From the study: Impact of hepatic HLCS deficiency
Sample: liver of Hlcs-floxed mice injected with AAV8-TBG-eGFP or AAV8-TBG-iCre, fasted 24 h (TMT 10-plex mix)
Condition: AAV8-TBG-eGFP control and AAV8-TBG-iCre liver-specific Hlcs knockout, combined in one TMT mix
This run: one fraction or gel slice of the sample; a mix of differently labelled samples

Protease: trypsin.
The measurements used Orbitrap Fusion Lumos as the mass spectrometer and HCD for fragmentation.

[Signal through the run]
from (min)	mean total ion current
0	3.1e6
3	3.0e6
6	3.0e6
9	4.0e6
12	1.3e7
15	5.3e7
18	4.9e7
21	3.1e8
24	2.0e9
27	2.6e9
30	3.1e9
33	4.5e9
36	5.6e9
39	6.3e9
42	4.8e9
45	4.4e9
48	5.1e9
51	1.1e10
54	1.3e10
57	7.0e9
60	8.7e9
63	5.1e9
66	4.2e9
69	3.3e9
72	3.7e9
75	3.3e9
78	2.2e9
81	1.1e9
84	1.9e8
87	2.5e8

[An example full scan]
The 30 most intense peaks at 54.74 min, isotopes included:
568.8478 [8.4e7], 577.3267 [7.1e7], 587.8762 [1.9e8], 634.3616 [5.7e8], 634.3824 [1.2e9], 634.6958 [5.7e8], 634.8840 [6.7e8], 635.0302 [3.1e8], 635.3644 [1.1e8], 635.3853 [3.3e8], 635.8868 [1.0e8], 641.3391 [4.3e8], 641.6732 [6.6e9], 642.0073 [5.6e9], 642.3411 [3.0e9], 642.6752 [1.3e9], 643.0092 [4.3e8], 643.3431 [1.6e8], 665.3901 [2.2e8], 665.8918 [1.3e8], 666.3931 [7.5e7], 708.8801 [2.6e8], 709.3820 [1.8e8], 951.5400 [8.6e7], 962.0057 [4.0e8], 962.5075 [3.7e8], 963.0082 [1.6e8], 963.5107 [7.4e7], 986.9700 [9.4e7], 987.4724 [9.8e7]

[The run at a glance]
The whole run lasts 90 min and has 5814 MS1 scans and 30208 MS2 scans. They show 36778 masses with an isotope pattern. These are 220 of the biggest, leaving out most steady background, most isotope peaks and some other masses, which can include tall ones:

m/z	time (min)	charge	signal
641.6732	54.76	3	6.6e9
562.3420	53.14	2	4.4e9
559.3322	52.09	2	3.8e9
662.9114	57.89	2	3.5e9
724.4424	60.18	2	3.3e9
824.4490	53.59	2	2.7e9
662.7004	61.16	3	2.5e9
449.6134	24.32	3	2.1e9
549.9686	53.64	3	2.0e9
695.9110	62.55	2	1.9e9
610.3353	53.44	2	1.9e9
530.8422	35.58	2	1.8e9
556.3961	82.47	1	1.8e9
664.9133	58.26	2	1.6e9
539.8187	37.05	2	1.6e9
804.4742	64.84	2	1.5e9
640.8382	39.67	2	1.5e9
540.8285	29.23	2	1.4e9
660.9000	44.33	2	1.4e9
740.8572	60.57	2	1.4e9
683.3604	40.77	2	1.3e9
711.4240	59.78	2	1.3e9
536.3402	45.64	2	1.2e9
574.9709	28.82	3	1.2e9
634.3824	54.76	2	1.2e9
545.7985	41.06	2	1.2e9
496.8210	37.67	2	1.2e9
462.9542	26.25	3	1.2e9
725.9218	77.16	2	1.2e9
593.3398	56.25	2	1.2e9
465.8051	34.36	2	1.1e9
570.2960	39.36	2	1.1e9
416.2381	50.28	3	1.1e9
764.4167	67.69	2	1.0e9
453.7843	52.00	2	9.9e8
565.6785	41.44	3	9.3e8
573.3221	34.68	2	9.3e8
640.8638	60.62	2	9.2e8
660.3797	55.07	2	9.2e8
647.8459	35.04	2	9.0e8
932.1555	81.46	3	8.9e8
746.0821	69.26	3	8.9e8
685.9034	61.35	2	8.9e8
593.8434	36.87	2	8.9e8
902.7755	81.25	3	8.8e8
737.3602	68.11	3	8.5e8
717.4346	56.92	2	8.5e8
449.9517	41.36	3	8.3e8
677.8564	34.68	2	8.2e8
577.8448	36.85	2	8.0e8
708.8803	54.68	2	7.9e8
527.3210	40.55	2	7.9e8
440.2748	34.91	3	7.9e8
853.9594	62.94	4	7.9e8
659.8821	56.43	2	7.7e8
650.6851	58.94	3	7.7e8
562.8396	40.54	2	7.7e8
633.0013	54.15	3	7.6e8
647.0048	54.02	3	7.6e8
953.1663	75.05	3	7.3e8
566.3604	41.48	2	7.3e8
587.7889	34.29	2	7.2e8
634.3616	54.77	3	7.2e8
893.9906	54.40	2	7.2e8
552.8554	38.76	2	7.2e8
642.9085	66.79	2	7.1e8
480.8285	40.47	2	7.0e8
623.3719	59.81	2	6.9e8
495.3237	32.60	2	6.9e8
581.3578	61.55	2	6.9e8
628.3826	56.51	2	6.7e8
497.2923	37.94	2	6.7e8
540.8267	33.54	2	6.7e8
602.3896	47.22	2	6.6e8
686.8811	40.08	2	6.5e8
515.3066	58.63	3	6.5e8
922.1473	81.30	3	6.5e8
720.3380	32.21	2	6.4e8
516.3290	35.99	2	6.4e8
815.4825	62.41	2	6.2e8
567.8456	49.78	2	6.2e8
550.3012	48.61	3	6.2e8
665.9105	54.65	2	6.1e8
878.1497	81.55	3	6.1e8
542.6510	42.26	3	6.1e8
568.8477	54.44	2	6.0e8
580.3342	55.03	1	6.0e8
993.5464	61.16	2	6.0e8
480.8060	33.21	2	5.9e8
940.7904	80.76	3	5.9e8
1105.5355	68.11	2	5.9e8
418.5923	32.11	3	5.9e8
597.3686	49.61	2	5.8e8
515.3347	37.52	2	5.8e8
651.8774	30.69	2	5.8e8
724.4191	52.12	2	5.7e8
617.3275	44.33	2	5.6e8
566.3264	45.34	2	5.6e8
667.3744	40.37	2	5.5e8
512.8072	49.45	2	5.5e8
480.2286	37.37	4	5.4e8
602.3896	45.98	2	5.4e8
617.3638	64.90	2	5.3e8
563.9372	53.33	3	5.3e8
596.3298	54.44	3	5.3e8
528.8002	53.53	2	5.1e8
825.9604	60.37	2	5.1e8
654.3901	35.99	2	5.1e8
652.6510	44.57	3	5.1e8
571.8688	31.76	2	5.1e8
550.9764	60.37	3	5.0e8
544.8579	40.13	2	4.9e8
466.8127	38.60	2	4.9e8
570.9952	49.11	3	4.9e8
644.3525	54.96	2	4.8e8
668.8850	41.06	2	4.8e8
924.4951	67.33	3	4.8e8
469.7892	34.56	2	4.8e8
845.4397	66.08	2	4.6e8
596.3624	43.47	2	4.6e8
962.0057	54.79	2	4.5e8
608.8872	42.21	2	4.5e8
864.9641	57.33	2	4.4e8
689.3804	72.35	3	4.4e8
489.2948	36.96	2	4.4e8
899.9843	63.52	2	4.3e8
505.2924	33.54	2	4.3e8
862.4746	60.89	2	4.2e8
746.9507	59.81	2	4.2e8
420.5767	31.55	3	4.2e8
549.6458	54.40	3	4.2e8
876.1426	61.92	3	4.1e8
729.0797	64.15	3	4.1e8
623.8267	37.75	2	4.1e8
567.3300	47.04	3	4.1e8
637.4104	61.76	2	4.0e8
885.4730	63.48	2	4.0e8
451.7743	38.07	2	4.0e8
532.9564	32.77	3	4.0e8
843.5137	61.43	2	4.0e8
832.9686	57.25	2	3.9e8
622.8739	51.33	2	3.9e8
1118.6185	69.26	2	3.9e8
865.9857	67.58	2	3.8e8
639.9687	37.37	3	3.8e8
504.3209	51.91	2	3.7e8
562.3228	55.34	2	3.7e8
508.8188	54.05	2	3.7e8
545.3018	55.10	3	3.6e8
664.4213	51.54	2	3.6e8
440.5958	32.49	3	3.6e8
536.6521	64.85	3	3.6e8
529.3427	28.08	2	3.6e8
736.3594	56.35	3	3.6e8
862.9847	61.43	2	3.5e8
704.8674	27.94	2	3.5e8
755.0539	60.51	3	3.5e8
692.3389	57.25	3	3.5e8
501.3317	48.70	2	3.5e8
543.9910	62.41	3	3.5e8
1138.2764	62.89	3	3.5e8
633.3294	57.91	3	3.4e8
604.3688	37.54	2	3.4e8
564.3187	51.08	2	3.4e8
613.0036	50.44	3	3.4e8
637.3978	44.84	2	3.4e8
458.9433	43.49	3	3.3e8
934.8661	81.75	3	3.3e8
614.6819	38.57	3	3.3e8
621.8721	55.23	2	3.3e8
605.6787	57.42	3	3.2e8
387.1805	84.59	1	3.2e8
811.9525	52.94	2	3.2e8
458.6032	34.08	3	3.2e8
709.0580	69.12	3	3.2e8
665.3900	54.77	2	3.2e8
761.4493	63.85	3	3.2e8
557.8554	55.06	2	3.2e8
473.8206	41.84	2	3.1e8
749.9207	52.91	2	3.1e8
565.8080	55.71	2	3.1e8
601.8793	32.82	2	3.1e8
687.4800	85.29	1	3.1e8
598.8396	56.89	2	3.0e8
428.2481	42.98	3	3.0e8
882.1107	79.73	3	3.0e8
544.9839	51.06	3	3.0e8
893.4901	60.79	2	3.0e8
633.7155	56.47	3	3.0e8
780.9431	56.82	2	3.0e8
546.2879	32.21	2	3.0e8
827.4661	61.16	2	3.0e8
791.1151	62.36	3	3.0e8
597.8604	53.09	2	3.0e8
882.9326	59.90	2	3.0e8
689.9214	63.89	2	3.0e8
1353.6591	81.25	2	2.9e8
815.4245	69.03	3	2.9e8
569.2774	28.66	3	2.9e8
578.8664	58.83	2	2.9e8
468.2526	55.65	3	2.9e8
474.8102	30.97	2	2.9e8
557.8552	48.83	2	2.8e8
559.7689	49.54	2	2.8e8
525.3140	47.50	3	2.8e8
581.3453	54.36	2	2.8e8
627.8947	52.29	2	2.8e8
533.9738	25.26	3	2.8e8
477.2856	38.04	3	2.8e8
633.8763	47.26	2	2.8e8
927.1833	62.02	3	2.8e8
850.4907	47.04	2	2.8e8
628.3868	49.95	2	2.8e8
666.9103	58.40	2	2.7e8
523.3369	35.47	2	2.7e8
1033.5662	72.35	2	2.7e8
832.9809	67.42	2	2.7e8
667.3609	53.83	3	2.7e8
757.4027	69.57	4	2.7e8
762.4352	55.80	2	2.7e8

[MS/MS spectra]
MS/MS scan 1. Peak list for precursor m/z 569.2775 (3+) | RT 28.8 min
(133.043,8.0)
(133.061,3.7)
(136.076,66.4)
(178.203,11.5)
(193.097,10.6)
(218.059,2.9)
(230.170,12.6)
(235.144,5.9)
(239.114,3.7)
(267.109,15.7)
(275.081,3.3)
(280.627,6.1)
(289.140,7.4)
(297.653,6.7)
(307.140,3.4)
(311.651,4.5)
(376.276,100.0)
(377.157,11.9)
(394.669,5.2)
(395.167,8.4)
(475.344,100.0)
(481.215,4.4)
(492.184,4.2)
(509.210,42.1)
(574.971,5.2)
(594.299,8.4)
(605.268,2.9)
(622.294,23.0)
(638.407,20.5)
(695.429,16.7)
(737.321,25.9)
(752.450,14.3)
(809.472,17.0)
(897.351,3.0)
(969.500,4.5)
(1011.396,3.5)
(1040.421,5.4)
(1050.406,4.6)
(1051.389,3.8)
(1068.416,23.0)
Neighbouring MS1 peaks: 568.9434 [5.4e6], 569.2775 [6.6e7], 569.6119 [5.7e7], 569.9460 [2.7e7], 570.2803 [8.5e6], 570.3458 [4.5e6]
Ranking:
#1 HEQNIDC(cam)GGGYVK(tmt) [99%]
From: Calreticulin (Calr, P14211)
Matched peaks: {"y1": 376.28, "y2": 475.34, "y3": 638.41, "y4": 695.43, "y5": 752.45, "y6": 809.47, "y7": 969.50, "b2": 267.11, "b3": 395.17, "b4": 509.21, "b5": 622.29, "b5++": 311.65, "b6": 737.32, "b7": 897.35, "b9": 1011.40, "b10": 1068.42, "b3-H2O": 377.16, "b4-NH3": 492.18, "b5-NH3": 605.27, "b10-H2O": 1050.41, "b10-NH3": 1051.39, "a2": 239.11, "a4": 481.22, "a5": 594.30, "a10": 1040.42, "int C(cam)G": 218.06, "int C(cam)GG": 275.08, "C(cam) immonium": 133.04, "Y immonium": 136.08, "whole tag": 230.17}

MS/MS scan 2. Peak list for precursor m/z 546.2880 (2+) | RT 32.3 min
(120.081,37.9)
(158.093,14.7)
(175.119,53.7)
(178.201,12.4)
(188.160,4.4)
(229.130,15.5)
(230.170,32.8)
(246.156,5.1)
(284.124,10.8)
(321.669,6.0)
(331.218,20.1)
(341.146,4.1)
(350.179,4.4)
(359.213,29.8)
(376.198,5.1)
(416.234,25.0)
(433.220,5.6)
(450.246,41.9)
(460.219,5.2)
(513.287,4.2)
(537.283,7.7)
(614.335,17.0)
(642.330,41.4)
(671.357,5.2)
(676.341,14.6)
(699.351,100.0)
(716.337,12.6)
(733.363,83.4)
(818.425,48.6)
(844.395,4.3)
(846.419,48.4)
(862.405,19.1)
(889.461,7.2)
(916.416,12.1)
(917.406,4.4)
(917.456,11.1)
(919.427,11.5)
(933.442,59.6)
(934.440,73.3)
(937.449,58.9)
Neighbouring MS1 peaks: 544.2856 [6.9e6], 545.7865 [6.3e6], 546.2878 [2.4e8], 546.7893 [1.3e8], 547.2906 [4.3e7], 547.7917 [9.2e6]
Ranking:
#1 (tmt)-EGPEGFAR [99%]
From: Pyruvate carboxylase, mitochondrial (Pc, Q05920)
Matched peaks: {"y1": 175.12, "y2": 246.16, "y4": 450.25, "y6": 676.34, "y7": 733.36, "b1": 359.21, "b2": 416.23, "b3": 513.29, "b4": 642.33, "b5": 699.35, "b6": 846.42, "b7": 917.46, "y1-NH3": 158.09, "y2-NH3": 229.13, "y3-NH3": 376.20, "y4-NH3": 433.22, "y7-NH3": 716.34, "a1": 331.22, "a4": 614.34, "a5": 671.36, "a6": 818.43, "a7": 889.46, "precursor-H2O++": 537.28, "int GPE": 284.12, "int GPEG": 341.15, "F immonium": 120.08, "whole tag": 230.17}

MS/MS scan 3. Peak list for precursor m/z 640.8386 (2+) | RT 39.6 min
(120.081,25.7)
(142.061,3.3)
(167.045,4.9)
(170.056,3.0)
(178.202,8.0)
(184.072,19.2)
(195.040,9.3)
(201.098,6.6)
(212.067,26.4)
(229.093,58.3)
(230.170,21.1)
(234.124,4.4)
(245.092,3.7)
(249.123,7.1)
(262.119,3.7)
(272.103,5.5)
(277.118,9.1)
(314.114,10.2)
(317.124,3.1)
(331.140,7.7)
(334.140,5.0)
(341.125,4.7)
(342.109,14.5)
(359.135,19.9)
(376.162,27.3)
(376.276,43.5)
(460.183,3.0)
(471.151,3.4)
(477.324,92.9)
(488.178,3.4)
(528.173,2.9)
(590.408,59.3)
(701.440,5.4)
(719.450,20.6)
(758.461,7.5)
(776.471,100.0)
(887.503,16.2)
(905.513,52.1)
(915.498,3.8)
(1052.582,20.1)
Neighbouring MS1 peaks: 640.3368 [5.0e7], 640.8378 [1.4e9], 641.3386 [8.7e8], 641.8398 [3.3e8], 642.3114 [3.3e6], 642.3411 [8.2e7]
Ranking:
#1 NNFEGEITK(tmt) [99%]
From: Protein disulfide-isomerase (P4hb, P09103)
Matched peaks: {"y1": 376.28, "y2": 477.32, "y3": 590.41, "y4": 719.45, "y5": 776.47, "y6": 905.51, "y7": 1052.58, "b2": 229.09, "b3": 376.16, "y4-H2O": 701.44, "y5-H2O": 758.46, "y6-H2O": 887.50, "b2-NH3": 212.07, "b3-NH3": 359.14, "b4-NH3": 488.18, "a2": 201.10, "int NF-CO": 234.12, "int FE-CO": 249.12, "int NF": 262.12, "int FE": 277.12, "int FEG": 334.14, "F immonium": 120.08, "whole tag": 230.17}

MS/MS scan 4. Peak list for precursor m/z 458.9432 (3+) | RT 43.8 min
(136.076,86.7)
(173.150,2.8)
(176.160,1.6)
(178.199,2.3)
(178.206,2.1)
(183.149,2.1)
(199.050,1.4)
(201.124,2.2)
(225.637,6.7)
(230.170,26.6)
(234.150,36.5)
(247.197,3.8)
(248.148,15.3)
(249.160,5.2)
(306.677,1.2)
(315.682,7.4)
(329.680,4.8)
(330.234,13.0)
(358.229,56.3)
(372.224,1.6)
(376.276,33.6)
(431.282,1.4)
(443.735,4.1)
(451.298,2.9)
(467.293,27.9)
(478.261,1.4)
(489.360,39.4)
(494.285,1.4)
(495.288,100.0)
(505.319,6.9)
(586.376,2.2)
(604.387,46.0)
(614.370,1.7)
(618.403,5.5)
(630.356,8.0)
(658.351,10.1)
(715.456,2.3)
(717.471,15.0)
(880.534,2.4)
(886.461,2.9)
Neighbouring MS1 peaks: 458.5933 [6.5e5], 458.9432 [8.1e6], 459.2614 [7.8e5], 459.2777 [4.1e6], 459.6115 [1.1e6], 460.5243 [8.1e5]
Ranking:
#1 (tmt)-QHYIDLK(tmt) [99%]
From: a variant or close relative of Nucleoside diphosphate kinase A (Nme1, P15532)
Matched peaks: {"y1": 376.28, "y2": 489.36, "y3": 604.39, "y4": 717.47, "y5": 880.53, "b1": 358.23, "b2": 495.29, "b2++": 248.15, "b3": 658.35, "b3++": 329.68, "b5": 886.46, "b5++": 443.74, "y3-H2O": 586.38, "b2-NH3": 478.26, "a1": 330.23, "a2": 467.29, "a3": 630.36, "Y immonium": 136.08, "whole tag": 230.17}

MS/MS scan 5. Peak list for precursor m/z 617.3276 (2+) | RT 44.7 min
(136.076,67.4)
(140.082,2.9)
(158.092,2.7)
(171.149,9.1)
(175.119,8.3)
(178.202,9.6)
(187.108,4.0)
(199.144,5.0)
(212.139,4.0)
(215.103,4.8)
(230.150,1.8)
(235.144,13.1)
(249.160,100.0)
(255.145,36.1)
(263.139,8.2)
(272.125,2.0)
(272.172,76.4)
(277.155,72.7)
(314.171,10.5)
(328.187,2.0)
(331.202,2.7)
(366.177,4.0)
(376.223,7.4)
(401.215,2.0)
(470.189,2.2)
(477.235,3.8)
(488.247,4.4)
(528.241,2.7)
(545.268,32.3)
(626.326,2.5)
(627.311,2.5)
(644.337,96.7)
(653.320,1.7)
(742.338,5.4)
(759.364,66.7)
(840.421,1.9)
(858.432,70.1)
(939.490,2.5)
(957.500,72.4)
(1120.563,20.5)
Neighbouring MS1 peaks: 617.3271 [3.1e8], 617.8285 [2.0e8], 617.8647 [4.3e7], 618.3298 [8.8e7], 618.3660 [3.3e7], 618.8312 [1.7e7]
Ranking:
#1 IYVVDVGSEPR [99%]
From: Selenium-binding protein 2 (Selenbp2, Q63836) (or a close relative)
Matched peaks: {"y1": 175.12, "y2": 272.17, "y3": 401.22, "y4": 488.25, "y5": 545.27, "y6": 644.34, "y7": 759.36, "y8": 858.43, "y9": 957.50, "y10": 1120.56, "b2": 277.16, "b3": 376.22, "y1-NH3": 158.09, "y2-NH3": 255.15, "y5-NH3": 528.24, "y6-H2O": 626.33, "y6-NH3": 627.31, "y7-NH3": 742.34, "y8-H2O": 840.42, "y9-H2O": 939.49, "a2": 249.16, "int VV-CO": 171.15, "int VD-CO": 187.11, "int VV": 199.14, "int VD": 215.10, "int YV-CO": 235.14, "int YV": 263.14, "int DVG": 272.13, "int VVD": 314.17, "int YVVD": 477.24, "Y immonium": 136.08}

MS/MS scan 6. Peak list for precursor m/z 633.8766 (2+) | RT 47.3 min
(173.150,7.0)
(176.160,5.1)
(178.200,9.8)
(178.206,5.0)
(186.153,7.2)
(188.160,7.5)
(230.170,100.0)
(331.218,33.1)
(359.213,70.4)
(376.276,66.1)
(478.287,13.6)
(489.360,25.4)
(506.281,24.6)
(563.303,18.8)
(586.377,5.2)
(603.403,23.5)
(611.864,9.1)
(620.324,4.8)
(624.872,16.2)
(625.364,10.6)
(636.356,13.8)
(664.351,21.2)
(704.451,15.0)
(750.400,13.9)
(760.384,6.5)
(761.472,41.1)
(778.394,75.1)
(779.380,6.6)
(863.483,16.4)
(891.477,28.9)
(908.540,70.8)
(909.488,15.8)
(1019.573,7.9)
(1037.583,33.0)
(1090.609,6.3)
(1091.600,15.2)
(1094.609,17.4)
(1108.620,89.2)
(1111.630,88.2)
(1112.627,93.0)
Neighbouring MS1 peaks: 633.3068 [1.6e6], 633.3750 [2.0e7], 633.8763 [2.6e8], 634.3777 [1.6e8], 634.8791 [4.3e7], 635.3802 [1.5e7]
Ranking:
#1 (tmt)-EFGTNIK(tmt) [99%]
From: Endoplasmin (Hsp90b1, P08113)
Matched peaks: {"y1": 376.28, "y2": 489.36, "y3": 603.40, "y4": 704.45, "y5": 761.47, "y6": 908.54, "b1": 359.21, "b2": 506.28, "b3": 563.30, "b4": 664.35, "b5": 778.39, "b6": 891.48, "y3-NH3": 586.38, "b5-H2O": 760.38, "a1": 331.22, "a2": 478.29, "a4": 636.36, "a5": 750.40, "a6": 863.48, "precursor-H2O++": 624.87, "precursor-NH3++": 625.36, "whole tag": 230.17}

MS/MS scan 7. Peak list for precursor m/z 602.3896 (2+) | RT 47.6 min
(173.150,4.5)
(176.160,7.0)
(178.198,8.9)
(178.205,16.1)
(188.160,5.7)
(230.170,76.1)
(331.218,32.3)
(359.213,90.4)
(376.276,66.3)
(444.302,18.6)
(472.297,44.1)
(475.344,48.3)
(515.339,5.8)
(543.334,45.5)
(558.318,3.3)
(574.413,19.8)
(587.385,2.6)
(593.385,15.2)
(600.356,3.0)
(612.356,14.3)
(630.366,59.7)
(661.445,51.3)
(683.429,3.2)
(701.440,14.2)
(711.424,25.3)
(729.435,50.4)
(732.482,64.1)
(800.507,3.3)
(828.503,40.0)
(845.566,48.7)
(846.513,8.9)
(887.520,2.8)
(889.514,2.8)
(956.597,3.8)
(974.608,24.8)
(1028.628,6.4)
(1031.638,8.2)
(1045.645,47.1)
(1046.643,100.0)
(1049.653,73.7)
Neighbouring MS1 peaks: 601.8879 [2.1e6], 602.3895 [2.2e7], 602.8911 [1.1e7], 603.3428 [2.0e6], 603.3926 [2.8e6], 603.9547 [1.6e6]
Ranking:
#1 (tmt)-EIASVVK(tmt) [99%]
From: Aspartate aminotransferase, mitochondrial (Got2, P05202)
Matched peaks: {"y1": 376.28, "y2": 475.34, "y3": 574.41, "y4": 661.45, "y5": 732.48, "y6": 845.57, "b1": 359.21, "b2": 472.30, "b3": 543.33, "b4": 630.37, "b5": 729.44, "b6": 828.50, "b4-H2O": 612.36, "b5-H2O": 711.42, "a1": 331.22, "a2": 444.30, "a3": 515.34, "a5": 701.44, "a6": 800.51, "precursor-H2O++": 593.39, "whole tag": 230.17}

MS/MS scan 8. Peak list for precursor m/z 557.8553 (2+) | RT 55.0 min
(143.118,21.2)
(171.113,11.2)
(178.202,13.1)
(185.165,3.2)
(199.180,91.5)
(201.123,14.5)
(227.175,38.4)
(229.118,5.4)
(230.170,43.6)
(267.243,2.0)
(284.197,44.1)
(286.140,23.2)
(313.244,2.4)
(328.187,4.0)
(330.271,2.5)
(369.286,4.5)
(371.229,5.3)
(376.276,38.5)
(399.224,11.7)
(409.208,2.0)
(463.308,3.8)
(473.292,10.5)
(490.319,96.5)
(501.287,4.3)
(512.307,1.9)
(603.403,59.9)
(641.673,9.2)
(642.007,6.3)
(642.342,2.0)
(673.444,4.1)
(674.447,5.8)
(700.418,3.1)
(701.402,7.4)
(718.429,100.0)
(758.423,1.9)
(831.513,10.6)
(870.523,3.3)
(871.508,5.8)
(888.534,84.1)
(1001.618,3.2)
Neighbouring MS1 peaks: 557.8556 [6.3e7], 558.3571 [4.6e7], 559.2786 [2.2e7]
Ranking:
#1 IIGIDINK(tmt) [99%]
From: Alcohol dehydrogenase class-3 (Adh5, P28474) (or a close relative)
Matched peaks: {"y1": 376.28, "y2": 490.32, "y3": 603.40, "y4": 718.43, "y5": 831.51, "y6": 888.53, "y7": 1001.62, "b2": 227.18, "b3": 284.20, "b5": 512.31, "y2-NH3": 473.29, "y4-H2O": 700.42, "y4-NH3": 701.40, "y6-H2O": 870.52, "y6-NH3": 871.51, "a2": 199.18, "int IG-CO": 143.12, "int IG": 171.11, "int ID-CO": 201.12, "int ID": 229.12, "int GID": 286.14, "int IGID": 399.22, "whole tag": 230.17}

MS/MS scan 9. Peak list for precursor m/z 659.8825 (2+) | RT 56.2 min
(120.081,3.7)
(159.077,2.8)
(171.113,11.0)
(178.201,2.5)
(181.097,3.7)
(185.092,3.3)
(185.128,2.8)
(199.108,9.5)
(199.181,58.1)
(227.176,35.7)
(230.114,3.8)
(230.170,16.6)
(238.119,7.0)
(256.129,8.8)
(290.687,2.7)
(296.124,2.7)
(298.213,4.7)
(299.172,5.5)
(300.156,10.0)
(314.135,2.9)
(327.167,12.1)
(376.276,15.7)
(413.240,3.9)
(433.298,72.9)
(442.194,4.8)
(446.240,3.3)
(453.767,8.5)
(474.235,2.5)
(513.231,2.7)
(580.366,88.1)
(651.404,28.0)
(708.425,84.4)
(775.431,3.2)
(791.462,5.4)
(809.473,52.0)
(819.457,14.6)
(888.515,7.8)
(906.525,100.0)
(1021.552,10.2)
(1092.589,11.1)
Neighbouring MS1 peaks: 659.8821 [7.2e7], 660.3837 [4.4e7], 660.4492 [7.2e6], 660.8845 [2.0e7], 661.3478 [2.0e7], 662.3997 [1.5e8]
Ranking:
#1 LLADPTGAFGK(tmt) [99%]
From: Peroxiredoxin-5, mitochondrial (Prdx5, P99029)
Matched peaks: {"y1": 376.28, "y2": 433.30, "y3": 580.37, "y4": 651.40, "y5": 708.43, "y6": 809.47, "y7": 906.53, "y7++": 453.77, "y8": 1021.55, "y9": 1092.59, "b2": 227.18, "b3": 298.21, "b4": 413.24, "y6-H2O": 791.46, "y7-H2O": 888.52, "a2": 199.18, "int TG": 159.08, "int PT-CO": 171.11, "int PT-H2O": 181.10, "int LA": 185.13, "int PT": 199.11, "int TGA": 230.11, "int PTG-H2O": 238.12, "int PTG": 256.13, "int DPT-H2O": 296.12, "int LAD": 300.16, "int DPT": 314.14, "int PTGA": 327.17, "int PTGAF": 474.24, "F immonium": 120.08, "whole tag": 230.17}

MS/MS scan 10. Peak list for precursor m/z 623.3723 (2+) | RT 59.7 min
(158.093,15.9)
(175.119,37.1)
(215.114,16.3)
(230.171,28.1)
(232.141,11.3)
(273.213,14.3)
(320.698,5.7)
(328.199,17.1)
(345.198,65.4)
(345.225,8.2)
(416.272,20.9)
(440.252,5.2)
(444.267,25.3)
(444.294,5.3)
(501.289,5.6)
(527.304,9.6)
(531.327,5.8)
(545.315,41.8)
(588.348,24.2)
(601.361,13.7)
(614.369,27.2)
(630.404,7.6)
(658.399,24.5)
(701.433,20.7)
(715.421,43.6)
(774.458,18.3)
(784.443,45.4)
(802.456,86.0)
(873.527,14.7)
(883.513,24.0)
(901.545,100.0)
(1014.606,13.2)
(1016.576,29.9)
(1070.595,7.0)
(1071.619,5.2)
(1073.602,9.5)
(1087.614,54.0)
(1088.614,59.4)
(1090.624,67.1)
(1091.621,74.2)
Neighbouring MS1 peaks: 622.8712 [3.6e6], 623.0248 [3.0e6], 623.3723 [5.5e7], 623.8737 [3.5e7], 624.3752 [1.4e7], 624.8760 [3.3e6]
Ranking:
#1 (tmt)-DVTLGSVLGR [99%]
From: Peroxisomal acyl-coenzyme A oxidase 1 (Acox1, Q9R0H0)
Matched peaks: {"y1": 175.12, "y2": 232.14, "y3": 345.23, "y4": 444.29, "y5": 531.33, "y6": 588.35, "y7": 701.43, "y9": 901.55, "b1": 345.20, "b2": 444.27, "b3": 545.32, "b4": 658.40, "b5": 715.42, "b6": 802.46, "b8": 1014.61, "b9": 1071.62, "y1-NH3": 158.09, "y2-NH3": 215.11, "y3-NH3": 328.20, "b3-H2O": 527.30, "b6-H2O": 784.44, "b7-H2O": 883.51, "a2": 416.27, "a4": 630.40, "a6": 774.46, "precursor-H2O++": 614.37, "whole tag": 230.17}

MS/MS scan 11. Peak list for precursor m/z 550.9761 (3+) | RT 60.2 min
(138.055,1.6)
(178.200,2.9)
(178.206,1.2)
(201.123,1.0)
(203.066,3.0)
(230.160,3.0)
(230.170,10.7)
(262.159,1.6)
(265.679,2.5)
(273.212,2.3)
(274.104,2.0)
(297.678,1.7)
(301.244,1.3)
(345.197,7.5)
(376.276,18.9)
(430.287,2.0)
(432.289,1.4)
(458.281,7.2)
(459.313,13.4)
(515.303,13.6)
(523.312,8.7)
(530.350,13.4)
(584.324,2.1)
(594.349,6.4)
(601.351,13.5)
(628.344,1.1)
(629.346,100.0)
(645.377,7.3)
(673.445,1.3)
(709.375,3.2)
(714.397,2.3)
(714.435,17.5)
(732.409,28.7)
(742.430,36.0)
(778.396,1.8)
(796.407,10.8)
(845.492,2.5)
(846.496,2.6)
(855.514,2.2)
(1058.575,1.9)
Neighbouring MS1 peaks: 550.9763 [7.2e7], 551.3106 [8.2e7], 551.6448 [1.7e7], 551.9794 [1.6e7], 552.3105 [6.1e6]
Ranking:
#1 (tmt)-DIGNIISDAM(ox)K(tmt) [99%]
From: 60 kDa heat shock protein, mitochondrial (Hspd1, P63038)
Matched peaks: {"y1": 376.28, "y2": 523.31, "y2++": 262.16, "y3": 594.35, "y3++": 297.68, "y4": 709.38, "y5": 796.41, "b1": 345.20, "b2": 458.28, "b3": 515.30, "b4": 629.35, "b5": 742.43, "b6": 855.51, "y2-CH4SO": 459.31, "y2-CH4SO++": 230.16, "y3-CH4SO": 530.35, "y3-CH4SO++": 265.68, "y4-CH4SO": 645.38, "y5-CH4SO": 732.41, "y5-H2O": 778.40, "y6-CH4SO": 845.49, "a2": 430.29, "a4": 601.35, "a5": 714.44, "int IS": 201.12, "int SD": 203.07, "int SDA": 274.10, "whole tag": 230.17, "y6-CH4SO M+1": 846.50}

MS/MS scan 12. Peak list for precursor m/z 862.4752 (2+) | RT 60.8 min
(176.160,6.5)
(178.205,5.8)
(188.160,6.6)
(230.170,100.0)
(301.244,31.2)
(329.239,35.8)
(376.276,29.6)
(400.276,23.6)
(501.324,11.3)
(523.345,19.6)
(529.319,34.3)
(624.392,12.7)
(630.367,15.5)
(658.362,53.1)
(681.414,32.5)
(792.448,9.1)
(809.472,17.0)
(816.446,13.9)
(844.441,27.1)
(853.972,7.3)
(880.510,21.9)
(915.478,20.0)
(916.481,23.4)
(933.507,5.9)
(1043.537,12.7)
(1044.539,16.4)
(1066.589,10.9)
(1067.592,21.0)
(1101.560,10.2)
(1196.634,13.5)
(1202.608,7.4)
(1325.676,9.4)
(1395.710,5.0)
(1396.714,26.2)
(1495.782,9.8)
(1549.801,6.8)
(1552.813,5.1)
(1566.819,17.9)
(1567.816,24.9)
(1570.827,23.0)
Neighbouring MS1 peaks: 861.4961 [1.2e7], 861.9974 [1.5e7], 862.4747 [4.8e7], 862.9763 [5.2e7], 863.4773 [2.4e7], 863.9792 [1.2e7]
Ranking:
#1 (tmt)-VAEEWAQGTFK(tmt) [99%]
From: Argininosuccinate lyase (Asl, Q91YI0)
Matched peaks: {"y1": 376.28, "y2": 523.35, "y3": 624.39, "y4": 681.41, "y5": 809.47, "y6": 880.51, "y7": 1066.59, "y10": 1395.71, "b1": 329.24, "b2": 400.28, "b3": 529.32, "b4": 658.36, "b5": 844.44, "b6": 915.48, "b7": 1043.54, "y5-NH3": 792.45, "a1": 301.24, "a3": 501.32, "a4": 630.37, "a5": 816.45, "whole tag": 230.17, "b6 M+1": 916.48, "b7 M+1": 1044.54}

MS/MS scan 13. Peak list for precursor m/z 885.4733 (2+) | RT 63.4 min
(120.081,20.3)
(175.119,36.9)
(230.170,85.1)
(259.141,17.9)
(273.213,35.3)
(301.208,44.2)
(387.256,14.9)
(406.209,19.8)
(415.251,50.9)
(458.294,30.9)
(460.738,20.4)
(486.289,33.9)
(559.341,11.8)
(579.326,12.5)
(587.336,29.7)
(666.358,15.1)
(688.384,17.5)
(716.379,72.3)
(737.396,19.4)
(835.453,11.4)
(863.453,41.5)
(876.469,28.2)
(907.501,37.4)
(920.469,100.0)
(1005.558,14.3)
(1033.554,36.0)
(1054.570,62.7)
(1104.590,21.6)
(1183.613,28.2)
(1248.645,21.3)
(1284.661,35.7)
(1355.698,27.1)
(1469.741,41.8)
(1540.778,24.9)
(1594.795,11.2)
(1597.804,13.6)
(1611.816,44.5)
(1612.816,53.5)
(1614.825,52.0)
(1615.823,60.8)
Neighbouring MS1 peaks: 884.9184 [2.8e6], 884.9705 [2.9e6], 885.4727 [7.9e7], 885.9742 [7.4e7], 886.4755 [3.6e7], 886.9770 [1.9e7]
Ranking:
#1 (tmt)-ANATEFGLASGVFTR [99%]
From: Cytosolic 10-formyltetrahydrofolate dehydrogenase (Aldh1l1, Q8R0Y6)
Matched peaks: {"y1": 175.12, "y5": 579.33, "y6": 666.36, "y7": 737.40, "y9": 907.50, "y10": 1054.57, "y11": 1183.61, "y12": 1284.66, "y13": 1355.70, "y14": 1469.74, "b1": 301.21, "b2": 415.25, "b3": 486.29, "b4": 587.34, "b5": 716.38, "b6": 863.45, "b7": 920.47, "b8": 1033.55, "b9": 1104.59, "b11": 1248.65, "y2-NH3": 259.14, "y3-NH3": 406.21, "a1": 273.21, "a2": 387.26, "a3": 458.29, "a4": 559.34, "a5": 688.38, "a6": 835.45, "a8": 1005.56, "precursor-H2O++": 876.47, "F immonium": 120.08, "whole tag": 230.17}

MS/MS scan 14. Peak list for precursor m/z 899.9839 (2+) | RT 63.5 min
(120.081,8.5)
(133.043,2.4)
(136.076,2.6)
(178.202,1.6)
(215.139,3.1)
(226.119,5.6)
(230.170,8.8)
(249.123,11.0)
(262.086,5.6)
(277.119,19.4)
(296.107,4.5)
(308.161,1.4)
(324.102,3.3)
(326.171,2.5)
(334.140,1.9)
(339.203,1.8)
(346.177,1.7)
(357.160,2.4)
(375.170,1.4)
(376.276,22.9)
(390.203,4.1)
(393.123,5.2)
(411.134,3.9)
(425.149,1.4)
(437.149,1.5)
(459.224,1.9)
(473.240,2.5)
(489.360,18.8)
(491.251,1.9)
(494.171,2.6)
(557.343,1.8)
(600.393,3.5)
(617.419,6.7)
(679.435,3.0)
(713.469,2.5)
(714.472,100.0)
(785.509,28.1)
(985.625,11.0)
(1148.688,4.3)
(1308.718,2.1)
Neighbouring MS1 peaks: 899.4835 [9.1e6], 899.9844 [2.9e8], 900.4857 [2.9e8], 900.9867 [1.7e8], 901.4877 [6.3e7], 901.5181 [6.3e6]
Ranking:
#1 FELTC(cam)YSLAPQIK(tmt) [99%]
From: Argininosuccinate synthase (Ass1, P16460)
Matched peaks: {"y1": 376.28, "y2": 489.36, "y3": 617.42, "y4": 714.47, "y5": 785.51, "y7": 985.63, "y8": 1148.69, "y9": 1308.72, "b2": 277.12, "b3": 390.20, "b4": 491.25, "y3-NH3": 600.39, "b4-H2O": 473.24, "a2": 249.12, "int LT": 215.14, "int PQ": 226.12, "int TC(cam)": 262.09, "int C(cam)Y-CO": 296.11, "int C(cam)Y": 324.10, "int PQI": 339.20, "int LTC(cam)-H2O": 357.16, "int LTC(cam)": 375.17, "int C(cam)YS-H2O": 393.12, "int C(cam)YS": 411.13, "int TC(cam)Y": 425.15, "F immonium": 120.08, "C(cam) immonium": 133.04, "Y immonium": 136.08, "whole tag": 230.17}

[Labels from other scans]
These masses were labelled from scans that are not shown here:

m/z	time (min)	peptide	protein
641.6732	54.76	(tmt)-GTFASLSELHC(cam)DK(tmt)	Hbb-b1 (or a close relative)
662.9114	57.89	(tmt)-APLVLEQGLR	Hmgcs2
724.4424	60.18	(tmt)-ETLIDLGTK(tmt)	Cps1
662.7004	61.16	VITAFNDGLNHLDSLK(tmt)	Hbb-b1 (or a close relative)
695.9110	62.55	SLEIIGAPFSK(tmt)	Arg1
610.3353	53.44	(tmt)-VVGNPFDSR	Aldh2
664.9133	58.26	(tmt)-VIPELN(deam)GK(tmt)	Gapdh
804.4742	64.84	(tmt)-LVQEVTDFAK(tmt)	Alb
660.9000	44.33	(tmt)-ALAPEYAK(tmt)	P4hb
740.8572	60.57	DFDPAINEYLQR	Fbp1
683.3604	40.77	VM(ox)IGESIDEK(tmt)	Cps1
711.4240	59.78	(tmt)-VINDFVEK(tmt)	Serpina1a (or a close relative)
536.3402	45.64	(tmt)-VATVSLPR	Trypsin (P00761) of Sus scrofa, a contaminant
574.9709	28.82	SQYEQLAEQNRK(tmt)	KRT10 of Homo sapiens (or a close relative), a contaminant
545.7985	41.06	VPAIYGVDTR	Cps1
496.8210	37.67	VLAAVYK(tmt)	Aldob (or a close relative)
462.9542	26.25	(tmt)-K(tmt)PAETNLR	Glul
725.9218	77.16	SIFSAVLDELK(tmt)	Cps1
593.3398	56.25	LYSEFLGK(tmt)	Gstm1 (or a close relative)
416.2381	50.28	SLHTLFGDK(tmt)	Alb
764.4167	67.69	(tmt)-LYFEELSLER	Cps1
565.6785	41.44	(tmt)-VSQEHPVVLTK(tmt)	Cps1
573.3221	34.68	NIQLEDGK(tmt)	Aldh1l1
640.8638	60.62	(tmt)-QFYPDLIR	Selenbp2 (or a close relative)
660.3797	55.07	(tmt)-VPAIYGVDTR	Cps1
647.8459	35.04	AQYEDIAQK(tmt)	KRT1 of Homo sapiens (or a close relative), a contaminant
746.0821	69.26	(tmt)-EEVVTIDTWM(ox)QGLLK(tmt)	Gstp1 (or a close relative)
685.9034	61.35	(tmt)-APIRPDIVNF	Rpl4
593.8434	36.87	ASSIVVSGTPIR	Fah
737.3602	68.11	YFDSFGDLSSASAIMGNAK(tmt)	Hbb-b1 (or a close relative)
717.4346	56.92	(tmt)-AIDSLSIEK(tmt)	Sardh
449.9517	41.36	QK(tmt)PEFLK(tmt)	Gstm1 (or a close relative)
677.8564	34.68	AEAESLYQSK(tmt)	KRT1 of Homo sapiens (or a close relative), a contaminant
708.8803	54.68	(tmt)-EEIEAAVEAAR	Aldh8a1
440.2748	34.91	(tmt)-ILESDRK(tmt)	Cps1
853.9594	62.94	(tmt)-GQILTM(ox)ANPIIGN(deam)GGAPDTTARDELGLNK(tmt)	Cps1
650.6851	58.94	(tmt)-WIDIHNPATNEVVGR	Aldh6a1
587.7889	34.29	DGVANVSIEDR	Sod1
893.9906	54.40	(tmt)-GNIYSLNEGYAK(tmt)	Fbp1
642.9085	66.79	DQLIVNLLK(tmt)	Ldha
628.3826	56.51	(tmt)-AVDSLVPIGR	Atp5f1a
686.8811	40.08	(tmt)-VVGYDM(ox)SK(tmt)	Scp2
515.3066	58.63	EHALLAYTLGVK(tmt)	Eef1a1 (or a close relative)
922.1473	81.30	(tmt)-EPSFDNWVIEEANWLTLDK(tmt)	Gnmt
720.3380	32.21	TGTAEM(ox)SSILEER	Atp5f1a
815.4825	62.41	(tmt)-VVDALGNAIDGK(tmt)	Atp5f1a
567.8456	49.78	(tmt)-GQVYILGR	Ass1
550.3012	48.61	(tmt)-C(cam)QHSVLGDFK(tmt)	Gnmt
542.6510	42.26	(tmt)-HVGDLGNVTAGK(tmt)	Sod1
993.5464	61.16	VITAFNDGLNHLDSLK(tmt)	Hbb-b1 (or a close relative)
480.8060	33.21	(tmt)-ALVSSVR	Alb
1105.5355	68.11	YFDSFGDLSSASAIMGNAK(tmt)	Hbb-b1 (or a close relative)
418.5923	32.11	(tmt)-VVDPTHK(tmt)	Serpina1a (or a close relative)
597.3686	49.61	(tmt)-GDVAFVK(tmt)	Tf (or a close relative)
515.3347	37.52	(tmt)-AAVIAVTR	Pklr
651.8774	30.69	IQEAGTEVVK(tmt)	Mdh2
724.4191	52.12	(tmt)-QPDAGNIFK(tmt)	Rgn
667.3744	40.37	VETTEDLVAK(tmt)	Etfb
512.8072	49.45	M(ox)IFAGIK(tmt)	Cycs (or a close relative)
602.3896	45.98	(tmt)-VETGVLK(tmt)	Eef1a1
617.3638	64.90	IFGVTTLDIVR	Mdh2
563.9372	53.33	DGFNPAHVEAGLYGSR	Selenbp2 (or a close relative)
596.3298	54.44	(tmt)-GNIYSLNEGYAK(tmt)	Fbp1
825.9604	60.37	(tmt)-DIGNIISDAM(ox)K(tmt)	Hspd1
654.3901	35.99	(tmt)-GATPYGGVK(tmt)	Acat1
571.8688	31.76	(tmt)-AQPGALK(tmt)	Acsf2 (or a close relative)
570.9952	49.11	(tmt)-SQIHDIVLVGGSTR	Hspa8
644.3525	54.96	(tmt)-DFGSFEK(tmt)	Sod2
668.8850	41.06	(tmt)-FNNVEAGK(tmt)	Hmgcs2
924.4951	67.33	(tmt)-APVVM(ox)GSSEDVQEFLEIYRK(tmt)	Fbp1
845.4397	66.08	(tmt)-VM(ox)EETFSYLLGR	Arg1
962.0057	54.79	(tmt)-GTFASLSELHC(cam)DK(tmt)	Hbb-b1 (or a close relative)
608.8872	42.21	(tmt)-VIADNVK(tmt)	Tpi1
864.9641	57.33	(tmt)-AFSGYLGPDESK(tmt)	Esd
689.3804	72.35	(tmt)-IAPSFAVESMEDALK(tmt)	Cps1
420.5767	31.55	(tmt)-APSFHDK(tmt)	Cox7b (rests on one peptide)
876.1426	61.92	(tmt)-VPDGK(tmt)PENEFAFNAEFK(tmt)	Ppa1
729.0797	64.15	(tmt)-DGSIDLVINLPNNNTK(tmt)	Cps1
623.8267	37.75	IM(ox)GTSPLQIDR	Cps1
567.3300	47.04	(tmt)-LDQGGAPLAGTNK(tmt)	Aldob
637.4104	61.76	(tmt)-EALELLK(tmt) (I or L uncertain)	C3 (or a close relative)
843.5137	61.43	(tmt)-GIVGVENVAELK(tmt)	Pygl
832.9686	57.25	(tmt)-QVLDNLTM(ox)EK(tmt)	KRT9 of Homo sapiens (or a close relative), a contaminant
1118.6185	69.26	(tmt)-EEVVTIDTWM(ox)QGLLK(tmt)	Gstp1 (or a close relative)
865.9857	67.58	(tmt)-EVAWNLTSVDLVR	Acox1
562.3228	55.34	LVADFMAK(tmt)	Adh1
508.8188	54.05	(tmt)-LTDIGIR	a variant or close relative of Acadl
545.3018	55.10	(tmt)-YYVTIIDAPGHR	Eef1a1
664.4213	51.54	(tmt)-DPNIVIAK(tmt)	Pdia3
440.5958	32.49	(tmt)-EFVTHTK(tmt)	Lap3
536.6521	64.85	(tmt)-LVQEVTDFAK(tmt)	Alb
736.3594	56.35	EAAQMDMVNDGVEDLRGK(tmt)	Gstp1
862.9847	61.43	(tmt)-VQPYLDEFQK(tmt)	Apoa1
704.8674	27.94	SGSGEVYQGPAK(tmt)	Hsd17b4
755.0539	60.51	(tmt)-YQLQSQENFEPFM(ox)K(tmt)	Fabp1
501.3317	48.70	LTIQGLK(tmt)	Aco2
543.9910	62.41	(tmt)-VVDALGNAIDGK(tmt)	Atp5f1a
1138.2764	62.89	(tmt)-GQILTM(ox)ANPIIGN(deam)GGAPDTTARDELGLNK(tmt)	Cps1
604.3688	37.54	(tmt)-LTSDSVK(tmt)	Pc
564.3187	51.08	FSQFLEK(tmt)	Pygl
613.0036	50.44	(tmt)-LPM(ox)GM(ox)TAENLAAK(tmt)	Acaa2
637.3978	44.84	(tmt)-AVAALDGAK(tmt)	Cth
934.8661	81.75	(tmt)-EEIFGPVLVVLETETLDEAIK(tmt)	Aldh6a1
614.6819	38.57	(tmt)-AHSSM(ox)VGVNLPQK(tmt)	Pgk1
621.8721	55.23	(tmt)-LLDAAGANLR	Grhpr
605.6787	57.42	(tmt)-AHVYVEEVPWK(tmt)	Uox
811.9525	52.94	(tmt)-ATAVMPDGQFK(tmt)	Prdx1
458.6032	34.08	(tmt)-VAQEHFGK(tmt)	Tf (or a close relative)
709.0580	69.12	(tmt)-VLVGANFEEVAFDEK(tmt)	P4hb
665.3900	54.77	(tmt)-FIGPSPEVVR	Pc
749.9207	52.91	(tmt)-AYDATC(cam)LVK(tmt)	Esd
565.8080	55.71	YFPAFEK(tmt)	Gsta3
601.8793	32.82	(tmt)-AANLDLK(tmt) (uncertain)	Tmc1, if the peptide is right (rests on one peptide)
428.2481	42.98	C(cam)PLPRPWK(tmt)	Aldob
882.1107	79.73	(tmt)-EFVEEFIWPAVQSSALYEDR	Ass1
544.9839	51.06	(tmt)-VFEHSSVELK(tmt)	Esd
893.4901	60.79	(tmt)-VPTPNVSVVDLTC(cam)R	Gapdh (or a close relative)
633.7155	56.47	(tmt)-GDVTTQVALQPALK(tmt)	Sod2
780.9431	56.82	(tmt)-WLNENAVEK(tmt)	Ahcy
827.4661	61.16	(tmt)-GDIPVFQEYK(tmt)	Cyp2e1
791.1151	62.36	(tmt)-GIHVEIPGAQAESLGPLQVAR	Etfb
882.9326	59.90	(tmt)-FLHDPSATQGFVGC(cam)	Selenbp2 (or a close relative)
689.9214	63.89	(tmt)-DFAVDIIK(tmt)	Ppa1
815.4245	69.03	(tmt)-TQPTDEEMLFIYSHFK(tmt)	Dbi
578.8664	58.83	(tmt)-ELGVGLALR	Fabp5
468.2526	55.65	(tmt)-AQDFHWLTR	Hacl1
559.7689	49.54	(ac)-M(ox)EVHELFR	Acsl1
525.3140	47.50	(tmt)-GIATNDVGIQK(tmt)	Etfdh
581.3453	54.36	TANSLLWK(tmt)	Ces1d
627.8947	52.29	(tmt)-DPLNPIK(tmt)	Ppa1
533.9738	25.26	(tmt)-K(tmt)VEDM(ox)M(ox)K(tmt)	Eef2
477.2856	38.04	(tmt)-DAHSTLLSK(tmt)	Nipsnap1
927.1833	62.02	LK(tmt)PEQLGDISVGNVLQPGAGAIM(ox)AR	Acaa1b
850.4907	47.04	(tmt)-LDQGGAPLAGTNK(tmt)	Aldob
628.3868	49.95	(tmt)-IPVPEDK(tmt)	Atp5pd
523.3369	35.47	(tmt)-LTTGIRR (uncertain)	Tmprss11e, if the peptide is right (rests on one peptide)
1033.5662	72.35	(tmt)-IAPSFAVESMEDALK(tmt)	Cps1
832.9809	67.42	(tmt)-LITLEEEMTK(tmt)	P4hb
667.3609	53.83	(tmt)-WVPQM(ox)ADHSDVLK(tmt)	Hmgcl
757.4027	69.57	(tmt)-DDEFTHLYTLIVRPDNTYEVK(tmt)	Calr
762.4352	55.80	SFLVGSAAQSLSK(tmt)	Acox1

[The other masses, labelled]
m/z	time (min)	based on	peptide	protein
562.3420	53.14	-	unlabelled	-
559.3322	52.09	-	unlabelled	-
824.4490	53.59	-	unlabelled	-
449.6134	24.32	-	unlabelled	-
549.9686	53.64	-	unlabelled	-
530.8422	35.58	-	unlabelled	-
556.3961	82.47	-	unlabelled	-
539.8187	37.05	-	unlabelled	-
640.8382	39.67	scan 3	NNFEGEITK(tmt)	P4hb
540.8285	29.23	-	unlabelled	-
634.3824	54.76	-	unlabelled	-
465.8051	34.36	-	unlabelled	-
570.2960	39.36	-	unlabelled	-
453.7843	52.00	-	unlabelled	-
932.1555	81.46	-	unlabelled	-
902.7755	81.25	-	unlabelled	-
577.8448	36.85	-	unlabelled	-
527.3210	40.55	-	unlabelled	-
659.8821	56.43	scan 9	LLADPTGAFGK(tmt)	Prdx5
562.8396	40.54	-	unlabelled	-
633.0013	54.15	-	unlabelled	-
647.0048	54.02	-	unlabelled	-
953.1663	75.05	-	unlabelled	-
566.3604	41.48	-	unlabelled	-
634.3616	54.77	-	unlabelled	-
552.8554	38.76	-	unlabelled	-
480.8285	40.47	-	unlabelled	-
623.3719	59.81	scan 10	(tmt)-DVTLGSVLGR	Acox1
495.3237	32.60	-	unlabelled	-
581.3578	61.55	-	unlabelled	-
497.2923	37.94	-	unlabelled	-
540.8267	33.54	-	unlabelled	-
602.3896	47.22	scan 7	(tmt)-EIASVVK(tmt)	Got2
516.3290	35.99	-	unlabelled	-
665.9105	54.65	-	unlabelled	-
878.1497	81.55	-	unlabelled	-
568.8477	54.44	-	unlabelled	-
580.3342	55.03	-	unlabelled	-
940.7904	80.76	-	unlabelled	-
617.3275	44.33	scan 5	IYVVDVGSEPR	Selenbp2 (or a close relative)
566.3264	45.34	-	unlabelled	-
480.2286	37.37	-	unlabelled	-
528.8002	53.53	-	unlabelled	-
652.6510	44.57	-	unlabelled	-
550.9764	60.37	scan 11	(tmt)-DIGNIISDAM(ox)K(tmt)	Hspd1
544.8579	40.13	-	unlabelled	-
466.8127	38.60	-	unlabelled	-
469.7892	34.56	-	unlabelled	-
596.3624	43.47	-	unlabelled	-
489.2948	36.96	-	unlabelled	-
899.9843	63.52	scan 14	FELTC(cam)YSLAPQIK(tmt)	Ass1
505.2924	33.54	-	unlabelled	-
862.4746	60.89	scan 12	(tmt)-VAEEWAQGTFK(tmt)	Asl
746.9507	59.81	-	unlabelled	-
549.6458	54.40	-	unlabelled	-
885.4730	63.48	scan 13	(tmt)-ANATEFGLASGVFTR	Aldh1l1
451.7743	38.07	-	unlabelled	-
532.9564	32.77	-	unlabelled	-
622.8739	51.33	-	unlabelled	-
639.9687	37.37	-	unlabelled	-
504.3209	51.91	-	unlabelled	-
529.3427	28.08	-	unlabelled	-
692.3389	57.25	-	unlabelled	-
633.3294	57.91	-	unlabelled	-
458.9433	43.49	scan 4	(tmt)-QHYIDLK(tmt)	a variant or close relative of Nme1
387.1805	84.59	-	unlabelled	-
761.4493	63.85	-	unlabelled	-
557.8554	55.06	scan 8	IIGIDINK(tmt)	Adh5 (or a close relative)
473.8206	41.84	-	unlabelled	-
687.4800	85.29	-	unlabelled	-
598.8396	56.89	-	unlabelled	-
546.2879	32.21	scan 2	(tmt)-EGPEGFAR	Pc
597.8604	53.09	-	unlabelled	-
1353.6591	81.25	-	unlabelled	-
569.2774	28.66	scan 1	HEQNIDC(cam)GGGYVK(tmt)	Calr
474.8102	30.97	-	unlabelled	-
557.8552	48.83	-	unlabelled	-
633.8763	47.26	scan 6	(tmt)-EFGTNIK(tmt)	Hsp90b1
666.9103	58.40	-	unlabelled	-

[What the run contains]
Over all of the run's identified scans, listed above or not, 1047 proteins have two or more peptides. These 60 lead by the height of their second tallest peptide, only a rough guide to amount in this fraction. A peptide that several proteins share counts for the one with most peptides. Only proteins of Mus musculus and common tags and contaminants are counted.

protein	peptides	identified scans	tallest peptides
Protein disulfide-isomerase (P4hb, P09103)	7	139	1.5e9 1.4e9 3.2e8
Carbamoyl-phosphate synthase [ammonia], mitochondrial (Cps1, Q8C196)	36	179	3.3e9 1.3e9 1.2e9
Albumin (Alb, P07724)	25	108	1.5e9 1.1e9 5.9e8
Hemoglobin subunit beta-1 (Hbb-b1, P02088)	14	202	6.6e9 8.5e8 6.0e8
Glutathione S-transferase Mu 1 (Gstm1, P10649)	8	28	1.2e9 8.3e8 5.0e8
Keratin, type II cytoskeletal 1 (KRT1, P04264, Homo sapiens), a common contaminant	15	49	9.0e8 8.2e8 2.1e8
Fructose-1,6-bisphosphatase 1 (Fbp1, Q9QXD6)	10	31	1.4e9 7.2e8 4.8e8
ATP synthase F(1) complex subunit alpha, mitochondrial (Atp5f1a, Q03265)	8	18	6.7e8 6.4e8 6.2e8
Glycine N-methyltransferase (Gnmt, Q9QXF8)	10	50	6.5e8 6.2e8 4.2e7
Superoxide dismutase [Cu-Zn] (Sod1, P08228)	3	25	7.2e8 6.1e8 6.0e7
Alpha-1-antitrypsin 1-1 (Serpina1a, P07758)	4	18	1.3e9 5.9e8 2.3e7
Selenium-binding protein 2 (Selenbp2, Q63836)	14	29	9.2e8 5.6e8 5.3e8
Elongation factor 1-alpha 1 (Eef1a1, P10126)	6	51	6.5e8 5.4e8 3.6e8
Malate dehydrogenase, mitochondrial (Mdh2, P08249)	8	20	5.8e8 5.3e8 2.2e8
Heat shock cognate 71 kDa protein (Hspa8, P63017)	15	51	6.3e8 4.9e8 2.0e8
Hydroxymethylglutaryl-CoA synthase, mitochondrial (Hmgcs2, P54869)	12	36	3.5e9 4.8e8 7.7e7
Arginase-1 (Arg1, Q61176)	8	20	1.9e9 4.6e8 6.4e6
Argininosuccinate synthase (Ass1, P16460)	12	61	6.2e8 4.3e8 3.0e8
Cytosolic 10-formyltetrahydrofolate dehydrogenase (Aldh1l1, Q8R0Y6)	24	65	9.3e8 4.2e8 4.0e8
Fructose-bisphosphate aldolase B (Aldob, Q91Y97)	12	36	1.2e9 4.1e8 3.0e8
Peroxisomal acyl-coenzyme A oxidase 1 (Acox1, Q9R0H0)	14	96	6.9e8 3.8e8 2.7e8
Glutathione S-transferase P 1 (Gstp1, P19157)	8	130	8.9e8 3.6e8 7.7e7
Glycogen phosphorylase, liver form (Pygl, Q9ET01)	7	16	4.0e8 3.4e8 1.0e8
Methylmalonate-semialdehyde/malonate-semialdehyde dehydrogenase [acylating], mitochondrial (Aldh6a1, Q9EQ20)	9	171	7.7e8 3.3e8 1.8e8
Glyceraldehyde-3-phosphate dehydrogenase (Gapdh, P16858)	11	104	1.6e9 3.3e8 3.0e8
Pyruvate carboxylase, mitochondrial (Pc, Q05920)	16	37	3.4e8 3.2e8 3.0e8
Serotransferrin (Tf, Q921I1)	9	23	5.8e8 3.2e8 5.2e7
S-formylglutathione hydrolase (Esd, Q9R0P3)	6	17	4.4e8 3.1e8 3.0e8
Inorganic pyrophosphatase (Ppa1, Q9D819)	8	26	4.1e8 3.0e8 2.8e8
Superoxide dismutase [Mn], mitochondrial (Sod2, P09671)	5	16	4.8e8 3.0e8 1.6e8
Electron transfer flavoprotein subunit beta (Etfb, Q9DCW4)	4	11	5.5e8 3.0e8 1.9e8
Long-chain-fatty-acid--CoA ligase 1 (Acsl1, P41216)	10	18	4.8e8 2.8e8 1.9e8
Calreticulin (Calr, P14211)	8	19	2.9e8 2.7e8 1.7e8
Protein disulfide-isomerase A3 (Pdia3, P27773)	10	22	3.6e8 2.6e8 8.2e7
Regucalcin (Rgn, Q64374)	9	44	5.7e8 2.4e8 5.9e7
Acetyl-CoA acetyltransferase, mitochondrial (Acat1, Q8QZT1)	10	39	5.1e8 2.4e8 2.3e8
Peroxisomal multifunctional enzyme type 2 (Hsd17b4, P51660)	11	37	3.5e8 2.4e8 8.7e7
ATP synthase F(1) complex catalytic subunit beta, mitochondrial (Atp5f1b, P56480)	12	66	4.1e8 2.3e8 1.3e8
Aldehyde dehydrogenase, mitochondrial (Aldh2, P47738)	12	30	1.9e9 2.2e8 2.0e8
Ornithine transcarbamylase, mitochondrial (Otc, P11725)	11	24	2.3e8 2.2e8 1.4e8
Eukaryotic initiation factor 4A-I (Eif4a1, P60843)	4	11	2.6e8 2.2e8 1.2e7
Fumarylacetoacetase (Fah, P35505)	10	37	8.9e8 2.1e8 1.5e8
Endoplasmic reticulum chaperone BiP (Hspa5, P20029)	7	34	4.0e8 2.1e8 4.8e7
Carboxylesterase 1D (Ces1d, Q8VCT4)	9	24	2.8e8 2.0e8 1.9e8
Cytochrome c, somatic (Cycs, P62897)	7	30	5.5e8 1.9e8 1.6e7
Phosphoenolpyruvate carboxykinase, cytosolic [GTP] (Pck1, Q9Z2V4)	6	14	1.9e8 1.8e8 4.8e7
Keratin, type I cytoskeletal 9 (KRT9, P35527, Homo sapiens), a common contaminant	12	25	3.9e8 1.7e8 1.3e8
L-lactate dehydrogenase A chain (Ldha, P06151)	7	19	7.1e8 1.7e8 9.6e7
3-hydroxyanthranilate 3,4-dioxygenase (Haao, Q78JT3)	7	14	1.8e8 1.7e8 8.3e7
Apolipoprotein A-I (Apoa1, Q00623)	6	13	3.5e8 1.7e8 2.7e7
Electron transfer flavoprotein subunit alpha, mitochondrial (Etfa, Q99LC5)	7	20	6.9e8 1.6e8 5.7e7
Alcohol dehydrogenase 1 (Adh1, P00329)	9	75	3.7e8 1.5e8 6.5e7
Cysteine sulfinic acid decarboxylase (Csad, Q9DBE0)	7	21	1.7e8 1.5e8 1.0e8
Hemopexin (Hpx, Q91X72)	7	11	1.7e8 1.5e8 6.9e7
Annexin A5 (Anxa5, P48036)	7	11	1.7e8 1.5e8 2.9e7
Betaine--homocysteine S-methyltransferase 1 (Bhmt, O35490)	14	157	2.2e8 1.4e8 7.9e7
Adenosylhomocysteinase (Ahcy, P50247)	12	57	3.0e8 1.4e8 1.3e8
Glutamine synthetase (Glul, P15105)	9	44	1.2e9 1.4e8 1.1e8
Phosphoglycerate kinase 1 (Pgk1, P09411)	6	25	3.3e8 1.4e8 1.0e8
Hydroxymethylglutaryl-CoA lyase, mitochondrial (Hmgcl, P38060)	5	18	2.7e8 1.4e8 9.6e7